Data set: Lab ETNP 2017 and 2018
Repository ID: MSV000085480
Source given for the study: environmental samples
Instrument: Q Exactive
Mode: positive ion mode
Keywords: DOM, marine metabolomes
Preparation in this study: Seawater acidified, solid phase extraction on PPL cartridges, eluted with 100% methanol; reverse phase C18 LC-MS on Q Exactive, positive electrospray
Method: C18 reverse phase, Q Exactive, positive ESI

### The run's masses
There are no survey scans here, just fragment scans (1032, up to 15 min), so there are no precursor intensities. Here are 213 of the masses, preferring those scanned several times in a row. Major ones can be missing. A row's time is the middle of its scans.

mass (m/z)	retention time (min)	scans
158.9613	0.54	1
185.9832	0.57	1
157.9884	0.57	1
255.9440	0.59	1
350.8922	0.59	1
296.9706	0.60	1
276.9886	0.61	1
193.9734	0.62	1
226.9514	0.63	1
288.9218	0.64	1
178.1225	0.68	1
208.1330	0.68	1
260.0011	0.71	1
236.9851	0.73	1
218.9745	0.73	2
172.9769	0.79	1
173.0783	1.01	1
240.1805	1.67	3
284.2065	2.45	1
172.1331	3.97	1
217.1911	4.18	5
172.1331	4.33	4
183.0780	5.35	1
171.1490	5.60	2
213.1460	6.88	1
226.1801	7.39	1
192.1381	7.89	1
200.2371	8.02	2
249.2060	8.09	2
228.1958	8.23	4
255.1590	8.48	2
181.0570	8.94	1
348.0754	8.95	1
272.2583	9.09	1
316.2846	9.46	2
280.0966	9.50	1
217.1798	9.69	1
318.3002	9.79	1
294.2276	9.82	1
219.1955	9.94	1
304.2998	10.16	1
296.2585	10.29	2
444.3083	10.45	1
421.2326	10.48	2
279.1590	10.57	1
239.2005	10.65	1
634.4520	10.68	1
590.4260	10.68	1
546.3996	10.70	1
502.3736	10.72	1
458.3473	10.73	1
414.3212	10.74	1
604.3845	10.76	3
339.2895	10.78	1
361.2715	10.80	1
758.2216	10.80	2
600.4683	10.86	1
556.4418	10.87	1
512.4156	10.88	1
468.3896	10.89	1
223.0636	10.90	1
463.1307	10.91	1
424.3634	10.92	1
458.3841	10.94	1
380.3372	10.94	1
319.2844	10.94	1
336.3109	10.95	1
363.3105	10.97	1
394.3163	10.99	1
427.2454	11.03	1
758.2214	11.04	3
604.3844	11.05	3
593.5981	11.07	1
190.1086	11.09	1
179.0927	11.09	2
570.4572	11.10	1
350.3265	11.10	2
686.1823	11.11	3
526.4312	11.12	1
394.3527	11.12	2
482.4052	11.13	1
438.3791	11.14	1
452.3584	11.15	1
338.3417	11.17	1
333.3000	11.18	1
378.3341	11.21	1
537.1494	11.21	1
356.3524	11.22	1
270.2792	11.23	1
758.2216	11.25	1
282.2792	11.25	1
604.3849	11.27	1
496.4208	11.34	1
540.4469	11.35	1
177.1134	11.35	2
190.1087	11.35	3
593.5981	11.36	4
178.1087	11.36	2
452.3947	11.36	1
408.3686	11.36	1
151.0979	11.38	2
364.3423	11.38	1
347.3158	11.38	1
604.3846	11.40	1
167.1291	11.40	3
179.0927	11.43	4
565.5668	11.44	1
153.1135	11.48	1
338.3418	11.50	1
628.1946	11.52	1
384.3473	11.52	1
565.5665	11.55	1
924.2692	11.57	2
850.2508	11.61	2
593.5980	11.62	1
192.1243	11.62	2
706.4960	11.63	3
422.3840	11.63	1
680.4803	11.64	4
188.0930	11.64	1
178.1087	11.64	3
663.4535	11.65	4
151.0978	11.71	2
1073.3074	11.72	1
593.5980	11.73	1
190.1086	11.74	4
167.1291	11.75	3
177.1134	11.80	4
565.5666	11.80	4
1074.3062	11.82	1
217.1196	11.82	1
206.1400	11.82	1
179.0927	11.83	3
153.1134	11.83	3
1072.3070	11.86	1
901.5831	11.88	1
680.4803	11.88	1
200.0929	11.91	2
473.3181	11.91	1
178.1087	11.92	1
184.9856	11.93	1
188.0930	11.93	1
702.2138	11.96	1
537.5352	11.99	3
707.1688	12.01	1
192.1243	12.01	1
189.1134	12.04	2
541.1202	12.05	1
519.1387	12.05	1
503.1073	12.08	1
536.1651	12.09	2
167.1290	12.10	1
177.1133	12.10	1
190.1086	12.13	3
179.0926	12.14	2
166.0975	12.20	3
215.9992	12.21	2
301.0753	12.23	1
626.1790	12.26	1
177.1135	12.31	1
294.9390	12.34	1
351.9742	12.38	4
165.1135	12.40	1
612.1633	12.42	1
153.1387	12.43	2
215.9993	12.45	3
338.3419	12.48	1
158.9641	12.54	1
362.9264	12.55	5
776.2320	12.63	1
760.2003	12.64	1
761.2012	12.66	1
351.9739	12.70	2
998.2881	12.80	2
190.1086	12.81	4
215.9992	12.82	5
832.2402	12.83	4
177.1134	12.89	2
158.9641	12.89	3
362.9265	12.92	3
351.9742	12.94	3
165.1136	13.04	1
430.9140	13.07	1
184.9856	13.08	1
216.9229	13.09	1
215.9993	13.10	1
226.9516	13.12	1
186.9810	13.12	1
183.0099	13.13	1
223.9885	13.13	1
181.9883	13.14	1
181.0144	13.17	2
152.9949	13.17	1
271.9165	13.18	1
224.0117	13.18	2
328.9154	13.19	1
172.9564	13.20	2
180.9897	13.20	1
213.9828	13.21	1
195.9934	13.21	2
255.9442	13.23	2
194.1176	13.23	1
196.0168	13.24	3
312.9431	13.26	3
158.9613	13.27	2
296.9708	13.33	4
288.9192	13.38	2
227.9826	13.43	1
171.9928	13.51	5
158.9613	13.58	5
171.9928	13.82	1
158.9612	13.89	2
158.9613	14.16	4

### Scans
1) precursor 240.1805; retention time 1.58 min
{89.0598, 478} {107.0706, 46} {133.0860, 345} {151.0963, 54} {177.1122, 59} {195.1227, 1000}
Likely 3,6,9,12-Tetraoxatetradecan-1-ol, CCOCCOCCOCCOCCO (C10H22O5, [M+NH4]+). Estimated probability 0.73. Class: Organooxygen compounds.
Structure candidates for C10H22O5 [M+NH4]+, most likely first:
- 3,6,9,12-Tetraoxatetradecan-1-ol, CCOCCOCCOCCOCCO 73%
- none of these 27%
Peak assignments:
- 195.1227 C8H19O5+ (loss of C2H7N)
- 177.1122 C8H17O4+
- 151.0963 C6H15O4+ (piece *OCCOCCOCCO)
- 107.0706 C4H11O3+ (piece *OCCOCCO)
- 89.0598 C4H9O2+

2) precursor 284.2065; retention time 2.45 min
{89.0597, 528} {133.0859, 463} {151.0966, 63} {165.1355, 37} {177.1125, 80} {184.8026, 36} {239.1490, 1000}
[M+NH4]+ of C12H26O6; best candidate, uncertain: 3,6,9,12,15-Pentaoxaheptadecan-1-ol, CCOCCOCCOCCOCCOCCO. Estimated probability 0.54. Class: Organooxygen compounds.
Structure candidates for C12H26O6 [M+NH4]+, most likely first:
- 3,6,9,12,15-Pentaoxaheptadecan-1-ol, CCOCCOCCOCCOCCOCCO 54%
- none of these 46%
Peak assignments:
- 239.1490 C10H23O6+ (loss of C2H7N)
- 151.0966 C6H15O4+
- 133.0859 C6H13O3+
- 89.0597 C4H9O2+

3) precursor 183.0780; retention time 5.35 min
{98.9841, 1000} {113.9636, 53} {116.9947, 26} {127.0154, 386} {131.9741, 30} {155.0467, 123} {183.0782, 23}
[M+H]+ of C6H15O4P: Triethyl phosphate, CCOP(=O)(OCC)OCC. Estimated probability 0.98. Class: Organic phosphoric acids and derivatives.
Structure candidates for C6H15O4P [M+H]+, most likely first:
- Triethyl phosphate, CCOP(=O)(OCC)OCC 98%
- none of these 2%
Peak assignments:
- 183.0782 C6H16O4P+ (precursor)
- 155.0467 C4H12O4P+ (loss of C2H4)
- 127.0154 C2H8O4P+ (loss of C4H8)
- 98.9841 H4O4P+ (loss of C6H12)

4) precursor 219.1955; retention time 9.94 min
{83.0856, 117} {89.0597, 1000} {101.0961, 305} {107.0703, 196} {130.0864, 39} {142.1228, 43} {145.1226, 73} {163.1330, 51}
Likely 1-[2-(2-butoxyethoxy)ethoxy]butane, CCCCOCCOCCOCCCC (C12H26O3, [M+H]+). Estimated probability 0.72. Class: Organooxygen compounds.
Structure candidates for C12H26O3 [M+H]+, most likely first:
- 1-[2-(2-butoxyethoxy)ethoxy]butane, CCCCOCCOCCOCCCC 72%
- none of these 28%
Peak assignments:
- 163.1330 C8H19O3+ (piece *OCCOCCOCCCC)
- 145.1226 C8H17O2+ (piece *CCOCCOCCCC)
- 107.0703 C4H11O3+
- 101.0961 C6H13O+ (piece *CCOCCCC)
- 83.0856 C6H11+

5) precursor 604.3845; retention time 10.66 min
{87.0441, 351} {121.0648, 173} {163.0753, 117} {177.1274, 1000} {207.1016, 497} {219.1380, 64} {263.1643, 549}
Likely Cc1cc(CCC(=O)OCCOCCOCCOC(=O)CCc2cc(C)c(O)c(C(C)(C)C)c2)cc(C(C)(C)C)c1O (C34H50O8, [M+NH4]+). Estimated probability 0.85. Class: Benzene and substituted derivatives.
Structure candidates for C34H50O8 [M+NH4]+, most likely first:
- Cc1cc(CCC(=O)OCCOCCOCCOC(=O)CCc2cc(C)c(O)c(C(C)(C)C)c2)cc(C(C)(C)C)c1O 85%
- none of these 15%
Peak assignments:
- 263.1643 C16H23O3+ (piece *CCOC(=O)CCc1cc(C)c(O)c(C(C)(C)C)c1)
- 219.1380 C14H19O2+ (piece *C(=O)CCc1cc(C)c(O)c(C(C)(C)C)c1)
- 207.1016 C12H15O3+
- 177.1274 C12H17O+ (piece *Cc1cc(C)c(O)c(C(C)(C)C)c1)
- 163.0753 C10H11O2+
- 121.0648 C8H9O+
- 87.0441 C4H7O2+

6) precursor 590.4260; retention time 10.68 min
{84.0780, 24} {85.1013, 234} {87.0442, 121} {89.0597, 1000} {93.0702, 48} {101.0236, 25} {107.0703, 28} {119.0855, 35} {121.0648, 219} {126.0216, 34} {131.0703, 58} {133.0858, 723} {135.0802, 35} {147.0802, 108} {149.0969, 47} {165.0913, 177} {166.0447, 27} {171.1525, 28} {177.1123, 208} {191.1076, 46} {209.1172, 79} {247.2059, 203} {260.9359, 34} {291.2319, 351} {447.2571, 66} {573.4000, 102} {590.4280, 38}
Tentatively CCCCCCCCCc1ccc(OCCOCCOCCOCCOCCOCCOCCOCCO)cc1 or a related isomer (C31H56O9, [M+NH4]+). Estimated probability 0.52. Class: Phenol ethers.
Structure candidates for C31H56O9 [M+NH4]+, most likely first:
- CCCCCCCCCc1ccc(OCCOCCOCCOCCOCCOCCOCCOCCO)cc1 30%
- CCCCCCC(C)(C)c1ccc(OCCOCCOCCOCCOCCOCCOCCOCCO)cc1 20%
- none of these 50%
Peak assignments:
- 590.4280 C31H60NO9+ (precursor)
- 573.4000 C31H57O9+ (loss of NH3)
- 291.2319 C19H31O2+
- 247.2059 C17H27O+
- 209.1172 C12H17O3+
- 191.1076 C12H15O2+
- 165.0913 C10H13O2+
- 149.0969 C10H13O+
- 147.0802 C10H11O+
- 131.0703 C6H11O3+
- 121.0648 C8H9O+
- 93.0702 C7H9+
- 87.0442 C4H7O2+
- 85.1013 C6H13+

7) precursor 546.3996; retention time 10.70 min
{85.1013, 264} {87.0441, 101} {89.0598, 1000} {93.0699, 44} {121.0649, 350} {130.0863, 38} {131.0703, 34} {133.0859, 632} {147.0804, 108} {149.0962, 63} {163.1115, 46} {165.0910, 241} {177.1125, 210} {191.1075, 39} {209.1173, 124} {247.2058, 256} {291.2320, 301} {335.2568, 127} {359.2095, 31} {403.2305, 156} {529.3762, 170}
Tentatively CCCCCCCCCc1ccc(OCCOCCOCCOCCOCCOCCOCCO)cc1 or a related isomer (C29H52O8, [M+NH4]+). Estimated probability 0.52. Class: Benzene and substituted derivatives.
Structure candidates for C29H52O8 [M+NH4]+, most likely first:
- CCCCCCCCCc1ccc(OCCOCCOCCOCCOCCOCCOCCO)cc1 22%
- CCCCCCC(C)(C)c1ccc(OCCOCCOCCOCCOCCOCCOCCO)cc1 18%
- none of these 60%
Peak assignments:
- 291.2320 C19H31O2+
- 247.2058 C17H27O+
- 209.1173 C12H17O3+
- 165.0910 C10H13O2+
- 163.1115 C11H15O+
- 149.0962 C10H13O+
- 147.0804 C10H11O+
- 121.0649 C8H9O+
- 93.0699 C7H9+
- 87.0441 C4H7O2+
- 85.1013 C6H13+

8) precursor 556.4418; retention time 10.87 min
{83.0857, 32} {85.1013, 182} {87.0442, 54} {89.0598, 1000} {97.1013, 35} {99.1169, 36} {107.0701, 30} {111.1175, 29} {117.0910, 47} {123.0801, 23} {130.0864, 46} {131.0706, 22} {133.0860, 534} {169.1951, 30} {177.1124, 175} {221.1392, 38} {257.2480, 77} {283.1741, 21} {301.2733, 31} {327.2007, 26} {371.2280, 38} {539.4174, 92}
Tentatively Octaethylene glycol monododecyl ether, CCCCCCCCCCCCOCCOCCOCCOCCOCCOCCOCCOCCO or a related isomer (C28H58O9, [M+NH4]+). Estimated probability 0.58. Class: Organooxygen compounds.
Peak assignments:
- 257.2480 C16H33O2+
- 177.1124 C8H17O4+
- 133.0860 C6H13O3+
- 117.0910 C6H13O2+
- 89.0598 C4H9O2+
- 87.0442 C4H7O2+
- 85.1013 C6H13+

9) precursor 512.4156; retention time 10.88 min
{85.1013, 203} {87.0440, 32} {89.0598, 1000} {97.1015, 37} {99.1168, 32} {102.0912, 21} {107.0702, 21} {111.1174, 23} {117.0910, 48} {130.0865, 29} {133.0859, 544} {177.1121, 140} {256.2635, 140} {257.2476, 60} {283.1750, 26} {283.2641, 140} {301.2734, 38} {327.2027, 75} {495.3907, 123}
Tentatively Dodecylheptaglycol, CCCCCCCCCCCCOCCOCCOCCOCCOCCOCCOCCO or a related isomer (C26H54O8, [M+NH4]+). Estimated probability 0.70. Class: Organooxygen compounds.
Peak assignments:
- 495.3907 C26H55O8+ (loss of NH3)
- 257.2476 C16H33O2+
- 256.2635 C16H34NO+
- 177.1121 C8H17O4+
- 133.0859 C6H13O3+
- 117.0910 C6H13O2+
- 89.0598 C4H9O2+
- 85.1013 C6H13+

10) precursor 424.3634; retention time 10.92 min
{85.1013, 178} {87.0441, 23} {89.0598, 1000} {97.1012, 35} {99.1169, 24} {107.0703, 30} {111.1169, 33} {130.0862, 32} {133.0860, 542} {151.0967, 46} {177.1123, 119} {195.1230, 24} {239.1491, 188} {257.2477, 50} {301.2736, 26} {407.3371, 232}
Likely Laureth-5, CCCCCCCCCCCCOCCOCCOCCOCCOCCO or a close isomer (C22H46O6, [M+NH4]+). Estimated probability 0.82. Class: Organooxygen compounds.
Peak assignments:
- 407.3371 C22H47O6+ (loss of NH3)
- 239.1491 C10H23O6+
- 151.0967 C6H15O4+
- 85.1013 C6H13+

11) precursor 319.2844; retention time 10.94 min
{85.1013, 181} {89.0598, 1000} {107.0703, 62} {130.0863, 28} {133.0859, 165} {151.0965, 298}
[M+H]+ of C18H38O4. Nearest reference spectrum Triethylene Glycol Monododecyl Ether, CCCCCCCCCCCCOCCOCCOCCO; the fit is partial, so an isomer is as likely. Chain, branch and double-bond positions are not determined.
Peak assignments:
- 151.0965 C6H15O4+
- 107.0703 C4H11O3+
- 85.1013 C6H13+

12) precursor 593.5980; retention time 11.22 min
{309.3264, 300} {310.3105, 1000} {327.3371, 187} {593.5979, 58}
Likely CCCCCCCCCCCCCCCCCC(=O)NCCNC(=O)CCCCCCCCCCCCCCCCC or a close isomer (C38H76N2O2, [M+H]+). Estimated probability 0.75. Class: Fatty Acyls.
Peak assignments:
- 593.5979 C38H77N2O2+ (precursor)
- 327.3371 C20H43N2O+
- 310.3105 C20H40NO+
- 309.3264 C20H41N2+

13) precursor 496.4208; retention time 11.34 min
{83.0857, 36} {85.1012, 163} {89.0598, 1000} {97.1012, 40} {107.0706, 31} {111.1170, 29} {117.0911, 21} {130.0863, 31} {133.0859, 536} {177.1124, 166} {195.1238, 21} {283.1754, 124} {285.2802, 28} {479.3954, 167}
Tentatively 3,6,9,12,15,18-Hexaoxadotriacontan-1-ol, CCCCCCCCCCCCCCOCCOCCOCCOCCOCCOCCO or a related isomer (C26H54O7, [M+NH4]+). Estimated probability 0.59. Class: Organooxygen compounds.
Peak assignments:
- 479.3954 C26H55O7+ (loss of NH3)
- 283.1754 C12H27O7+
- 97.1012 C7H13+
- 85.1012 C6H13+

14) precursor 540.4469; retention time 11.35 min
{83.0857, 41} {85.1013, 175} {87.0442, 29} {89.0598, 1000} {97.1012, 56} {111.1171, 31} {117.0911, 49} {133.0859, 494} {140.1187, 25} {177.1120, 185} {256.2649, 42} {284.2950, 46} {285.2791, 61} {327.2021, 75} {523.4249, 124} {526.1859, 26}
Tentatively CCCCCCCCCCCCCCOCCOCCOCCOCCOCCOCCOCCO or a related isomer (C28H58O8, [M+NH4]+). Estimated probability 0.51. Class: Organooxygen compounds.
Peak assignments:
- 327.2021 C14H31O8+
- 285.2791 C18H37O2+
- 284.2950 C18H38NO+
- 117.0911 C6H13O2+
- 97.1012 C7H13+
- 85.1013 C6H13+
- 83.0857 C6H11+

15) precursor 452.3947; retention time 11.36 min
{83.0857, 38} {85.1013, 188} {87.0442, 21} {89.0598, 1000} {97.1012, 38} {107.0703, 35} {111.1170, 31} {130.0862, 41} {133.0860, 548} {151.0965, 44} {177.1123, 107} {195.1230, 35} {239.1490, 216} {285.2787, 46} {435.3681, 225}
Likely CCCCCCCCCCCCCCOCCOCCOCCOCCOCCO or a close isomer (C24H50O6, [M+NH4]+). Estimated probability 0.73. Class: Organooxygen compounds.
Peak assignments:
- 435.3681 C24H51O6+ (loss of NH3)
- 239.1490 C10H23O6+
- 151.0965 C6H15O4+
- 85.1013 C6H13+

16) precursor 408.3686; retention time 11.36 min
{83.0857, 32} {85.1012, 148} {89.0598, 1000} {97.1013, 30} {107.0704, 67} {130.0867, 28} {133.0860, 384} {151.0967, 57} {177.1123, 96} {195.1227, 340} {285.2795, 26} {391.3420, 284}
Tentatively 2-[2-[2-(2-tetradecoxyethoxy)ethoxy]ethoxy]ethanol, CCCCCCCCCCCCCCOCCOCCOCCOCCO or a related isomer (C22H46O5, [M+NH4]+). Estimated probability 0.69. Class: Organooxygen compounds.
Peak assignments:
- 391.3420 C22H47O5+ (loss of NH3)
- 195.1227 C8H19O5+
- 151.0967 C6H15O4+
- 107.0704 C4H11O3+
- 85.1012 C6H13+

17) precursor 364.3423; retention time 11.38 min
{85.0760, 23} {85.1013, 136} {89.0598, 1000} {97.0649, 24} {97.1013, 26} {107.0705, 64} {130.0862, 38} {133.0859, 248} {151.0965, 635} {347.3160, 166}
Tentatively 2-[2-(2-tetradecoxyethoxy)ethoxy]ethanol, CCCCCCCCCCCCCCOCCOCCOCCO or a related isomer (C20H42O4, [M+NH4]+). Estimated probability 0.61. Class: Organooxygen compounds.
Peak assignments:
- 347.3160 C20H43O4+ (loss of NH3)
- 151.0965 C6H15O4+
- 107.0705 C4H11O3+
- 85.1013 C6H13+

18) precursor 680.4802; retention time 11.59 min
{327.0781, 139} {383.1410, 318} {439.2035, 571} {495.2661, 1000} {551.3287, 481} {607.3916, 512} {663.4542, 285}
Likely Tris(2,4-di-tert-butylphenyl)phosphate, CC(C)(C)c1ccc(OP(=O)(Oc2ccc(C(C)(C)C)cc2C(C)(C)C)Oc2ccc(C(C)(C)C)cc2C(C)(C)C)c(C(C)(C)C)c1 (C42H63O4P, [M+NH4]+). Estimated probability 0.84. Class: Organic phosphoric acids and derivatives.
Structure candidates for C42H63O4P [M+NH4]+, most likely first:
- Tris(2,4-di-tert-butylphenyl)phosphate, CC(C)(C)c1ccc(OP(=O)(Oc2ccc(C(C)(C)C)cc2C(C)(C)C)Oc2ccc(C(C)(C)C)cc2C(C)(C)C)c(C(C)(C)C)c1 84%
- none of these 16%
Peak assignments:
- 663.4542 C42H64O4P+ (loss of NH3)
- 607.3916 C38H56O4P+ (loss of C4H11N)
- 551.3287 C34H48O4P+
- 495.2661 C30H40O4P+
- 439.2035 C26H32O4P+
- 383.1410 C22H24O4P+
- 327.0781 C18H16O4P+

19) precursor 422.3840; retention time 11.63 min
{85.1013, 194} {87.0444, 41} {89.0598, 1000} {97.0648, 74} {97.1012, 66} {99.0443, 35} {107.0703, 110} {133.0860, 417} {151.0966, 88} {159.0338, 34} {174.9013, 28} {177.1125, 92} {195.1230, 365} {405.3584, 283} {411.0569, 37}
Tentatively 2-[2-[2-(2-pentadecoxyethoxy)ethoxy]ethoxy]ethanol, CCCCCCCCCCCCCCCOCCOCCOCCOCCO or a related isomer (C23H48O5, [M+NH4]+). Estimated probability 0.51. Class: Organooxygen compounds.
Peak assignments:
- 405.3584 C23H49O5+ (loss of NH3)
- 195.1230 C8H19O5+
- 151.0966 C6H15O4+
- 107.0703 C4H11O3+
- 97.1012 C7H13+
- 97.0648 C6H9O+
- 87.0444 C4H7O2+
- 85.1013 C6H13+

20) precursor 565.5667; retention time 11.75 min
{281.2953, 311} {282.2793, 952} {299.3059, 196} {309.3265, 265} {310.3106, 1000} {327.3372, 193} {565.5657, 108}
Likely N-[2-(hexadecanoylamino)ethyl]octadecanamide, CCCCCCCCCCCCCCCCCC(=O)NCCNC(=O)CCCCCCCCCCCCCCC or a close isomer (C36H72N2O2, [M+H]+). Estimated probability 0.73. Class: Fatty Acyls.
Peak assignments:
- 565.5657 C36H73N2O2+ (precursor)
- 327.3372 C20H43N2O+
- 310.3106 C20H40NO+
- 309.3265 C20H41N2+
- 299.3059 C18H39N2O+
- 282.2793 C18H36NO+
- 281.2953 C18H37N2+

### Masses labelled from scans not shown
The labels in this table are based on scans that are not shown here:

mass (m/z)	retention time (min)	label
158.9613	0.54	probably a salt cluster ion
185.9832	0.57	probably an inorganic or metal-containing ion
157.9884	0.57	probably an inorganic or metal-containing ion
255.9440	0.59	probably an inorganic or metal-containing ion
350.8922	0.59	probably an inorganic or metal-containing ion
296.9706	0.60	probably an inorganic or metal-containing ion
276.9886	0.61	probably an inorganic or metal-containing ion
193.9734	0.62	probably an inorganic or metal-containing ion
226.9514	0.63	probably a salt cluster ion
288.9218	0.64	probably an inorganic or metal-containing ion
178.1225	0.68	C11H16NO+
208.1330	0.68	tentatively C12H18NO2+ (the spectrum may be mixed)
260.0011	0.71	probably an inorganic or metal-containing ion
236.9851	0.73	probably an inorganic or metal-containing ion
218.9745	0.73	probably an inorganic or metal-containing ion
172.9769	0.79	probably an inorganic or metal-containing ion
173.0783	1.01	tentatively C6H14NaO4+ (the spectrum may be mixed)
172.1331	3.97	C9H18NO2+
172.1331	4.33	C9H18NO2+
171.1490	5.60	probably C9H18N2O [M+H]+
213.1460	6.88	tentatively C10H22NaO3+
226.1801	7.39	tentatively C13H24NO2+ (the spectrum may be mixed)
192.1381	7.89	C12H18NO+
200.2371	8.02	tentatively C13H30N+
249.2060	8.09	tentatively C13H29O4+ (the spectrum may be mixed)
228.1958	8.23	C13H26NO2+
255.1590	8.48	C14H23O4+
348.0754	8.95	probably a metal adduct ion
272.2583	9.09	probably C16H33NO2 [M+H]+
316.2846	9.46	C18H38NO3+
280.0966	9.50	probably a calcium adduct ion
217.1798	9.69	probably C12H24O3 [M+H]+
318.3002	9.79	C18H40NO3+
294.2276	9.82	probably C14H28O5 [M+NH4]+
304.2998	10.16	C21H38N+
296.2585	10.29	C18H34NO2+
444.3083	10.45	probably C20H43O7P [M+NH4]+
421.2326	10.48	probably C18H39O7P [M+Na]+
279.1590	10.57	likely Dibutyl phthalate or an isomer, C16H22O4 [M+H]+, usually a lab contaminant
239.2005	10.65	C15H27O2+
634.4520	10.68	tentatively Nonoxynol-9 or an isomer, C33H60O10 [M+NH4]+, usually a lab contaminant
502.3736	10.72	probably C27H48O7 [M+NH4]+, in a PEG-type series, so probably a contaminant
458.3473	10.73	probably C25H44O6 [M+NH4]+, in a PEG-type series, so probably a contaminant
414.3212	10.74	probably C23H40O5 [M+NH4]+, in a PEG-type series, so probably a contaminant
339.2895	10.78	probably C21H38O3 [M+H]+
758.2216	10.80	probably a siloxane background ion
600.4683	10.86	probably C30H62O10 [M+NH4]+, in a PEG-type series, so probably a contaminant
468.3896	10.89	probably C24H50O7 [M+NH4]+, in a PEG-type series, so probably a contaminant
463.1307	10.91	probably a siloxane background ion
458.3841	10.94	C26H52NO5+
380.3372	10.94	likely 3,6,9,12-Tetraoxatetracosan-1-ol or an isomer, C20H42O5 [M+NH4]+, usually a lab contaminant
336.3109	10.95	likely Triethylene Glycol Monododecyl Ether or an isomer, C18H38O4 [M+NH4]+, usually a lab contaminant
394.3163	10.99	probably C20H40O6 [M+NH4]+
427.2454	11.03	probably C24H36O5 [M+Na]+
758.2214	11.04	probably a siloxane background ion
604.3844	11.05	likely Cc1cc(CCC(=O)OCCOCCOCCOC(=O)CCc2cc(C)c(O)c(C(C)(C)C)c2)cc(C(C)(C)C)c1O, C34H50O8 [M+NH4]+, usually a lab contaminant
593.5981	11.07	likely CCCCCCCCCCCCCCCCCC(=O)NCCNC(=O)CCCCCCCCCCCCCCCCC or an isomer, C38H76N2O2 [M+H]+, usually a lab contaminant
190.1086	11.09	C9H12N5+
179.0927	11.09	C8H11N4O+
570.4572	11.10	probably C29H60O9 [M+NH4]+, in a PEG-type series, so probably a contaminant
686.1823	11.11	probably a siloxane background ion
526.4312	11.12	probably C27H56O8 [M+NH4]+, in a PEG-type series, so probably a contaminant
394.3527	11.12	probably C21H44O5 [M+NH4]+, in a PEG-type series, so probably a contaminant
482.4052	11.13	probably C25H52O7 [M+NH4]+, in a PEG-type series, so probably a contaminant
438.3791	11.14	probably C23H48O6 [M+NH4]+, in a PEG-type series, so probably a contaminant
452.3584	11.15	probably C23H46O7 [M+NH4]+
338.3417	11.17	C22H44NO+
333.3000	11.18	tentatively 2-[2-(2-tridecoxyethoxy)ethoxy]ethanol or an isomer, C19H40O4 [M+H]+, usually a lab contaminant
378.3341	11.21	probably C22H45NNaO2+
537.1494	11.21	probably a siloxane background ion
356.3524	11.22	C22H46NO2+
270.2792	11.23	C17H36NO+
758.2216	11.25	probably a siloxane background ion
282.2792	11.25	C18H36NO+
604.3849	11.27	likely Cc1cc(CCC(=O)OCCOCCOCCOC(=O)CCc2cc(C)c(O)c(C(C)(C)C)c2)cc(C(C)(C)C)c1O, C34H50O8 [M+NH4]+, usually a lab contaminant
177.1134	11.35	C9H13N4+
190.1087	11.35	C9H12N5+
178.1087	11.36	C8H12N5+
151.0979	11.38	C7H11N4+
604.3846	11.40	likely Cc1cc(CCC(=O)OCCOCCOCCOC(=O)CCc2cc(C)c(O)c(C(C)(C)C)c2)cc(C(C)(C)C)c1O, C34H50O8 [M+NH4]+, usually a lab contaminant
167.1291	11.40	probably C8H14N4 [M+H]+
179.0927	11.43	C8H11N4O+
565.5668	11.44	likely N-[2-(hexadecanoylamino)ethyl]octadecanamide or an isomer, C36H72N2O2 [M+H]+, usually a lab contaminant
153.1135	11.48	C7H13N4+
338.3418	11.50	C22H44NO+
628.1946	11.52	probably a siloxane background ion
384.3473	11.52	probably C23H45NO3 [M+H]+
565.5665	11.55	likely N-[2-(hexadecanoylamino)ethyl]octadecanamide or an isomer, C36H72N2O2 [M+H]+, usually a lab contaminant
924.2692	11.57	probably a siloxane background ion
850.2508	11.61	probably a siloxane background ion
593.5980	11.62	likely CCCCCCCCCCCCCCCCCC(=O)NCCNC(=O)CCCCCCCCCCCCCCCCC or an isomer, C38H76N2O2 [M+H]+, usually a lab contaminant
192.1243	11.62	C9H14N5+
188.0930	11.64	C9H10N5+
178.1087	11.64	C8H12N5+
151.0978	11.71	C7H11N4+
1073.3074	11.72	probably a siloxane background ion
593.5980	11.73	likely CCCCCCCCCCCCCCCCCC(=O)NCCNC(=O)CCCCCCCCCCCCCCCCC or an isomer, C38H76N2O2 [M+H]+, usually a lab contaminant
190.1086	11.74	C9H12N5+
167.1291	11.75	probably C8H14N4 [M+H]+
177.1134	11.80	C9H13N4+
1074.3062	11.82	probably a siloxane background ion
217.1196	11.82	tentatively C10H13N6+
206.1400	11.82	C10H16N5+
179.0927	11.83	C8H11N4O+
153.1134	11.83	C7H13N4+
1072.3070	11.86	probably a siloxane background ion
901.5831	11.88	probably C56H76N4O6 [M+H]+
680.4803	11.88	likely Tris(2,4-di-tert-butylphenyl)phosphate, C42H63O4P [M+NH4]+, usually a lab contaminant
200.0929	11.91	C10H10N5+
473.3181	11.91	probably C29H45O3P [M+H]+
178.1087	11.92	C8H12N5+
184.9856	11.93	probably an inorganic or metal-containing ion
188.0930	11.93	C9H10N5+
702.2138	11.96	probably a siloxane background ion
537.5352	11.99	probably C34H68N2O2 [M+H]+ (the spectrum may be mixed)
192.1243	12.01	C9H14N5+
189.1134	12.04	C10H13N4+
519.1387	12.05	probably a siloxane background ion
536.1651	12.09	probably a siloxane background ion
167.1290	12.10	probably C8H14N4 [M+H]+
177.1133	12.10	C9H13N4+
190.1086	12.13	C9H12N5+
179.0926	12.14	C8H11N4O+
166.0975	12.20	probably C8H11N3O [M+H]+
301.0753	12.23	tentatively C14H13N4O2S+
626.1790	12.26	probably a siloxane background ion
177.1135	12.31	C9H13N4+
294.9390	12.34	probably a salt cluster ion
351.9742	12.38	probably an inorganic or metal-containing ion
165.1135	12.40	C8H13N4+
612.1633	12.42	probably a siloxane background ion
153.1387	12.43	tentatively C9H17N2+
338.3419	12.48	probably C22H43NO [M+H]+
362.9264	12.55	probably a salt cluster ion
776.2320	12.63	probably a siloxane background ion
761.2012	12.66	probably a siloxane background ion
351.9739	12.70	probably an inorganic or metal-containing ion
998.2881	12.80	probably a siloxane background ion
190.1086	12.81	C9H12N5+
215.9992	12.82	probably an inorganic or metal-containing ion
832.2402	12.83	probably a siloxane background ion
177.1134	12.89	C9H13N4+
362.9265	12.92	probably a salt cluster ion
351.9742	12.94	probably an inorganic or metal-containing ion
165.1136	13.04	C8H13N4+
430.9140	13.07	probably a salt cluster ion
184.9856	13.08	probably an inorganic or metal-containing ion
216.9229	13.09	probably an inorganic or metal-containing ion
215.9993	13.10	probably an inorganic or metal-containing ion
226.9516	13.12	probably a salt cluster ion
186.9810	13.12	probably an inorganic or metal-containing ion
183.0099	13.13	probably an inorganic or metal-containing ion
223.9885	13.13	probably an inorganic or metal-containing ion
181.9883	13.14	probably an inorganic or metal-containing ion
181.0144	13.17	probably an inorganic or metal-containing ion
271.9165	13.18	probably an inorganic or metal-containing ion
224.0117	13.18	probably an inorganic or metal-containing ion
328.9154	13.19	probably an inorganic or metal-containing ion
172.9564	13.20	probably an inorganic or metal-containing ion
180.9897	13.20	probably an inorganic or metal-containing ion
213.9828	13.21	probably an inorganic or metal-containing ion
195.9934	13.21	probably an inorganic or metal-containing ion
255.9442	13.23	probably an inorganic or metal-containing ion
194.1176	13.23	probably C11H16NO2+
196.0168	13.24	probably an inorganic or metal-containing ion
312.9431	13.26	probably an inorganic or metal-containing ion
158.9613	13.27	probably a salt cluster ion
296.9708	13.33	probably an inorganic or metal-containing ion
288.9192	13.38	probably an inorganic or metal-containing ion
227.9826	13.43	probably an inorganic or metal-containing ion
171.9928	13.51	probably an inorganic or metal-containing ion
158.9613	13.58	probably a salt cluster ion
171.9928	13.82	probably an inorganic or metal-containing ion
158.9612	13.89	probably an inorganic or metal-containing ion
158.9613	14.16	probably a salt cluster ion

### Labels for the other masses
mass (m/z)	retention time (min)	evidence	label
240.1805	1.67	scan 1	likely 3,6,9,12-Tetraoxatetradecan-1-ol, C10H22O5 [M+NH4]+, usually a lab contaminant
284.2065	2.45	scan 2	tentatively 3,6,9,12,15-Pentaoxaheptadecan-1-ol, C12H26O6 [M+NH4]+, usually a lab contaminant
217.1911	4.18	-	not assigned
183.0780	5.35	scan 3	Triethyl phosphate, C6H15O4P [M+H]+, usually a lab contaminant
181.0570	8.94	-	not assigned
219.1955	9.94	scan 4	likely 1-[2-(2-butoxyethoxy)ethoxy]butane, C12H26O3 [M+H]+, usually a lab contaminant
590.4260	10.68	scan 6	tentatively CCCCCCCCCc1ccc(OCCOCCOCCOCCOCCOCCOCCOCCO)cc1 or an isomer, C31H56O9 [M+NH4]+, usually a lab contaminant
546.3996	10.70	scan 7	tentatively CCCCCCCCCc1ccc(OCCOCCOCCOCCOCCOCCOCCO)cc1 or an isomer, C29H52O8 [M+NH4]+, usually a lab contaminant
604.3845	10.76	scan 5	likely Cc1cc(CCC(=O)OCCOCCOCCOC(=O)CCc2cc(C)c(O)c(C(C)(C)C)c2)cc(C(C)(C)C)c1O, C34H50O8 [M+NH4]+, usually a lab contaminant
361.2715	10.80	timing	probably [M+Na]+ of the molecule that gives 339.2895 (C21H38O3)
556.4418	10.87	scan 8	tentatively Octaethylene glycol monododecyl ether or an isomer, C28H58O9 [M+NH4]+, usually a lab contaminant
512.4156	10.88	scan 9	tentatively Dodecylheptaglycol or an isomer, C26H54O8 [M+NH4]+, usually a lab contaminant
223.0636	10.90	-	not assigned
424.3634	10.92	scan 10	likely Laureth-5 or an isomer, C22H46O6 [M+NH4]+, usually a lab contaminant
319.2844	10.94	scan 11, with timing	probably [M+H]+ of the molecule that gives 336.3109 (likely Triethylene Glycol Monododecyl Ether or an isomer), usually a lab contaminant
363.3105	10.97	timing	probably [M+H]+ of the molecule that gives 380.3372 (likely 3,6,9,12-Tetraoxatetracosan-1-ol or an isomer), usually a lab contaminant
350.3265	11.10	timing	probably [M+NH4]+ of the molecule that gives 333.3000 (tentatively 2-[2-(2-tridecoxyethoxy)ethoxy]ethanol or an isomer), usually a lab contaminant
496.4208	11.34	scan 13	tentatively 3,6,9,12,15,18-Hexaoxadotriacontan-1-ol or an isomer, C26H54O7 [M+NH4]+, usually a lab contaminant
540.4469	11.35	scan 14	tentatively CCCCCCCCCCCCCCOCCOCCOCCOCCOCCOCCOCCO or an isomer, C28H58O8 [M+NH4]+, usually a lab contaminant
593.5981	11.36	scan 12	likely CCCCCCCCCCCCCCCCCC(=O)NCCNC(=O)CCCCCCCCCCCCCCCCC or an isomer, C38H76N2O2 [M+H]+, usually a lab contaminant
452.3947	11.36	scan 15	likely CCCCCCCCCCCCCCOCCOCCOCCOCCOCCO or an isomer, C24H50O6 [M+NH4]+, usually a lab contaminant
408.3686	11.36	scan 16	tentatively 2-[2-[2-(2-tetradecoxyethoxy)ethoxy]ethoxy]ethanol or an isomer, C22H46O5 [M+NH4]+, usually a lab contaminant
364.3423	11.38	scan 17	tentatively 2-[2-(2-tetradecoxyethoxy)ethoxy]ethanol or an isomer, C20H42O4 [M+NH4]+, usually a lab contaminant
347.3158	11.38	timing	probably [M+H]+ of the molecule that gives 364.3423 (tentatively 2-[2-(2-tetradecoxyethoxy)ethoxy]ethanol or an isomer), usually a lab contaminant
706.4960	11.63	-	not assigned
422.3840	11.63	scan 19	tentatively 2-[2-[2-(2-pentadecoxyethoxy)ethoxy]ethoxy]ethanol or an isomer, C23H48O5 [M+NH4]+, usually a lab contaminant
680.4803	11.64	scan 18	likely Tris(2,4-di-tert-butylphenyl)phosphate, C42H63O4P [M+NH4]+, usually a lab contaminant
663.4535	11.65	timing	probably [M+H]+ of the molecule that gives 680.4803 (likely Tris(2,4-di-tert-butylphenyl)phosphate), usually a lab contaminant
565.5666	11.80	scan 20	likely N-[2-(hexadecanoylamino)ethyl]octadecanamide or an isomer, C36H72N2O2 [M+H]+, usually a lab contaminant
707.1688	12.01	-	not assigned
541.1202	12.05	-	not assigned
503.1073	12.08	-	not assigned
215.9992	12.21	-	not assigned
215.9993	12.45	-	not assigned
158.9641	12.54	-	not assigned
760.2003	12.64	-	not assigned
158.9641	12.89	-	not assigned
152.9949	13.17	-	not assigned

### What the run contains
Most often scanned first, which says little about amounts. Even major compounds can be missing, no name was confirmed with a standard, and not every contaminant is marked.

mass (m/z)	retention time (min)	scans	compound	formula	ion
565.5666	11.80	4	likely N-[2-(hexadecanoylamino)ethyl]octadecanamide or an isomer, usually a lab contaminant	C36H72N2O2	[M+H]+
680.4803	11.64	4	likely Tris(2,4-di-tert-butylphenyl)phosphate, usually a lab contaminant	C42H63O4P	[M+NH4]+
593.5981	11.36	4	likely CCCCCCCCCCCCCCCCCC(=O)NCCNC(=O)CCCCCCCCCCCCCCCCC or an isomer, usually a lab contaminant	C38H76N2O2	[M+H]+
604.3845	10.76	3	likely Cc1cc(CCC(=O)OCCOCCOCCOC(=O)CCc2cc(C)c(O)c(C(C)(C)C)c2)cc(C(C)(C)C)c1O, usually a lab contaminant	C34H50O8	[M+NH4]+
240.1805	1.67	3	likely 3,6,9,12-Tetraoxatetradecan-1-ol, usually a lab contaminant	C10H22O5	[M+NH4]+
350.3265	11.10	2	tentatively 2-[2-(2-tridecoxyethoxy)ethoxy]ethanol or an isomer, usually a lab contaminant	C19H40O4	probably [M+NH4]+
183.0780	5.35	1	Triethyl phosphate, usually a lab contaminant	C6H15O4P	[M+H]+
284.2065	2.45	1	tentatively 3,6,9,12,15-Pentaoxaheptadecan-1-ol, usually a lab contaminant	C12H26O6	[M+NH4]+
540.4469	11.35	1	tentatively CCCCCCCCCCCCCCOCCOCCOCCOCCOCCOCCOCCO or an isomer, usually a lab contaminant	C28H58O8	[M+NH4]+
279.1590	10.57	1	likely Dibutyl phthalate or an isomer, usually a lab contaminant	C16H22O4	[M+H]+
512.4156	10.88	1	tentatively Dodecylheptaglycol or an isomer, usually a lab contaminant	C26H54O8	[M+NH4]+
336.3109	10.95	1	likely Triethylene Glycol Monododecyl Ether or an isomer, usually a lab contaminant	C18H38O4	[M+NH4]+
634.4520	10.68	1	tentatively Nonoxynol-9 or an isomer, usually a lab contaminant	C33H60O10	[M+NH4]+
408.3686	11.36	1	tentatively 2-[2-[2-(2-tetradecoxyethoxy)ethoxy]ethoxy]ethanol or an isomer, usually a lab contaminant	C22H46O5	[M+NH4]+
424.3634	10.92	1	likely Laureth-5 or an isomer, usually a lab contaminant	C22H46O6	[M+NH4]+
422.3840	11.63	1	tentatively 2-[2-[2-(2-pentadecoxyethoxy)ethoxy]ethoxy]ethanol or an isomer, usually a lab contaminant	C23H48O5	[M+NH4]+
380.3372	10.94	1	likely 3,6,9,12-Tetraoxatetracosan-1-ol or an isomer, usually a lab contaminant	C20H42O5	[M+NH4]+
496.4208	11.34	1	tentatively 3,6,9,12,15,18-Hexaoxadotriacontan-1-ol or an isomer, usually a lab contaminant	C26H54O7	[M+NH4]+
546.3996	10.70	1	tentatively CCCCCCCCCc1ccc(OCCOCCOCCOCCOCCOCCOCCO)cc1 or an isomer, usually a lab contaminant	C29H52O8	[M+NH4]+
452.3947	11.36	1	likely CCCCCCCCCCCCCCOCCOCCOCCOCCOCCO or an isomer, usually a lab contaminant	C24H50O6	[M+NH4]+
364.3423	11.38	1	tentatively 2-[2-(2-tetradecoxyethoxy)ethoxy]ethanol or an isomer, usually a lab contaminant	C20H42O4	[M+NH4]+
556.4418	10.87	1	tentatively Octaethylene glycol monododecyl ether or an isomer, usually a lab contaminant	C28H58O9	[M+NH4]+
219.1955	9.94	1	likely 1-[2-(2-butoxyethoxy)ethoxy]butane, usually a lab contaminant	C12H26O3	[M+H]+
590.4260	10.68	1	tentatively CCCCCCCCCc1ccc(OCCOCCOCCOCCOCCOCCOCCOCCO)cc1 or an isomer, usually a lab contaminant	C31H56O9	[M+NH4]+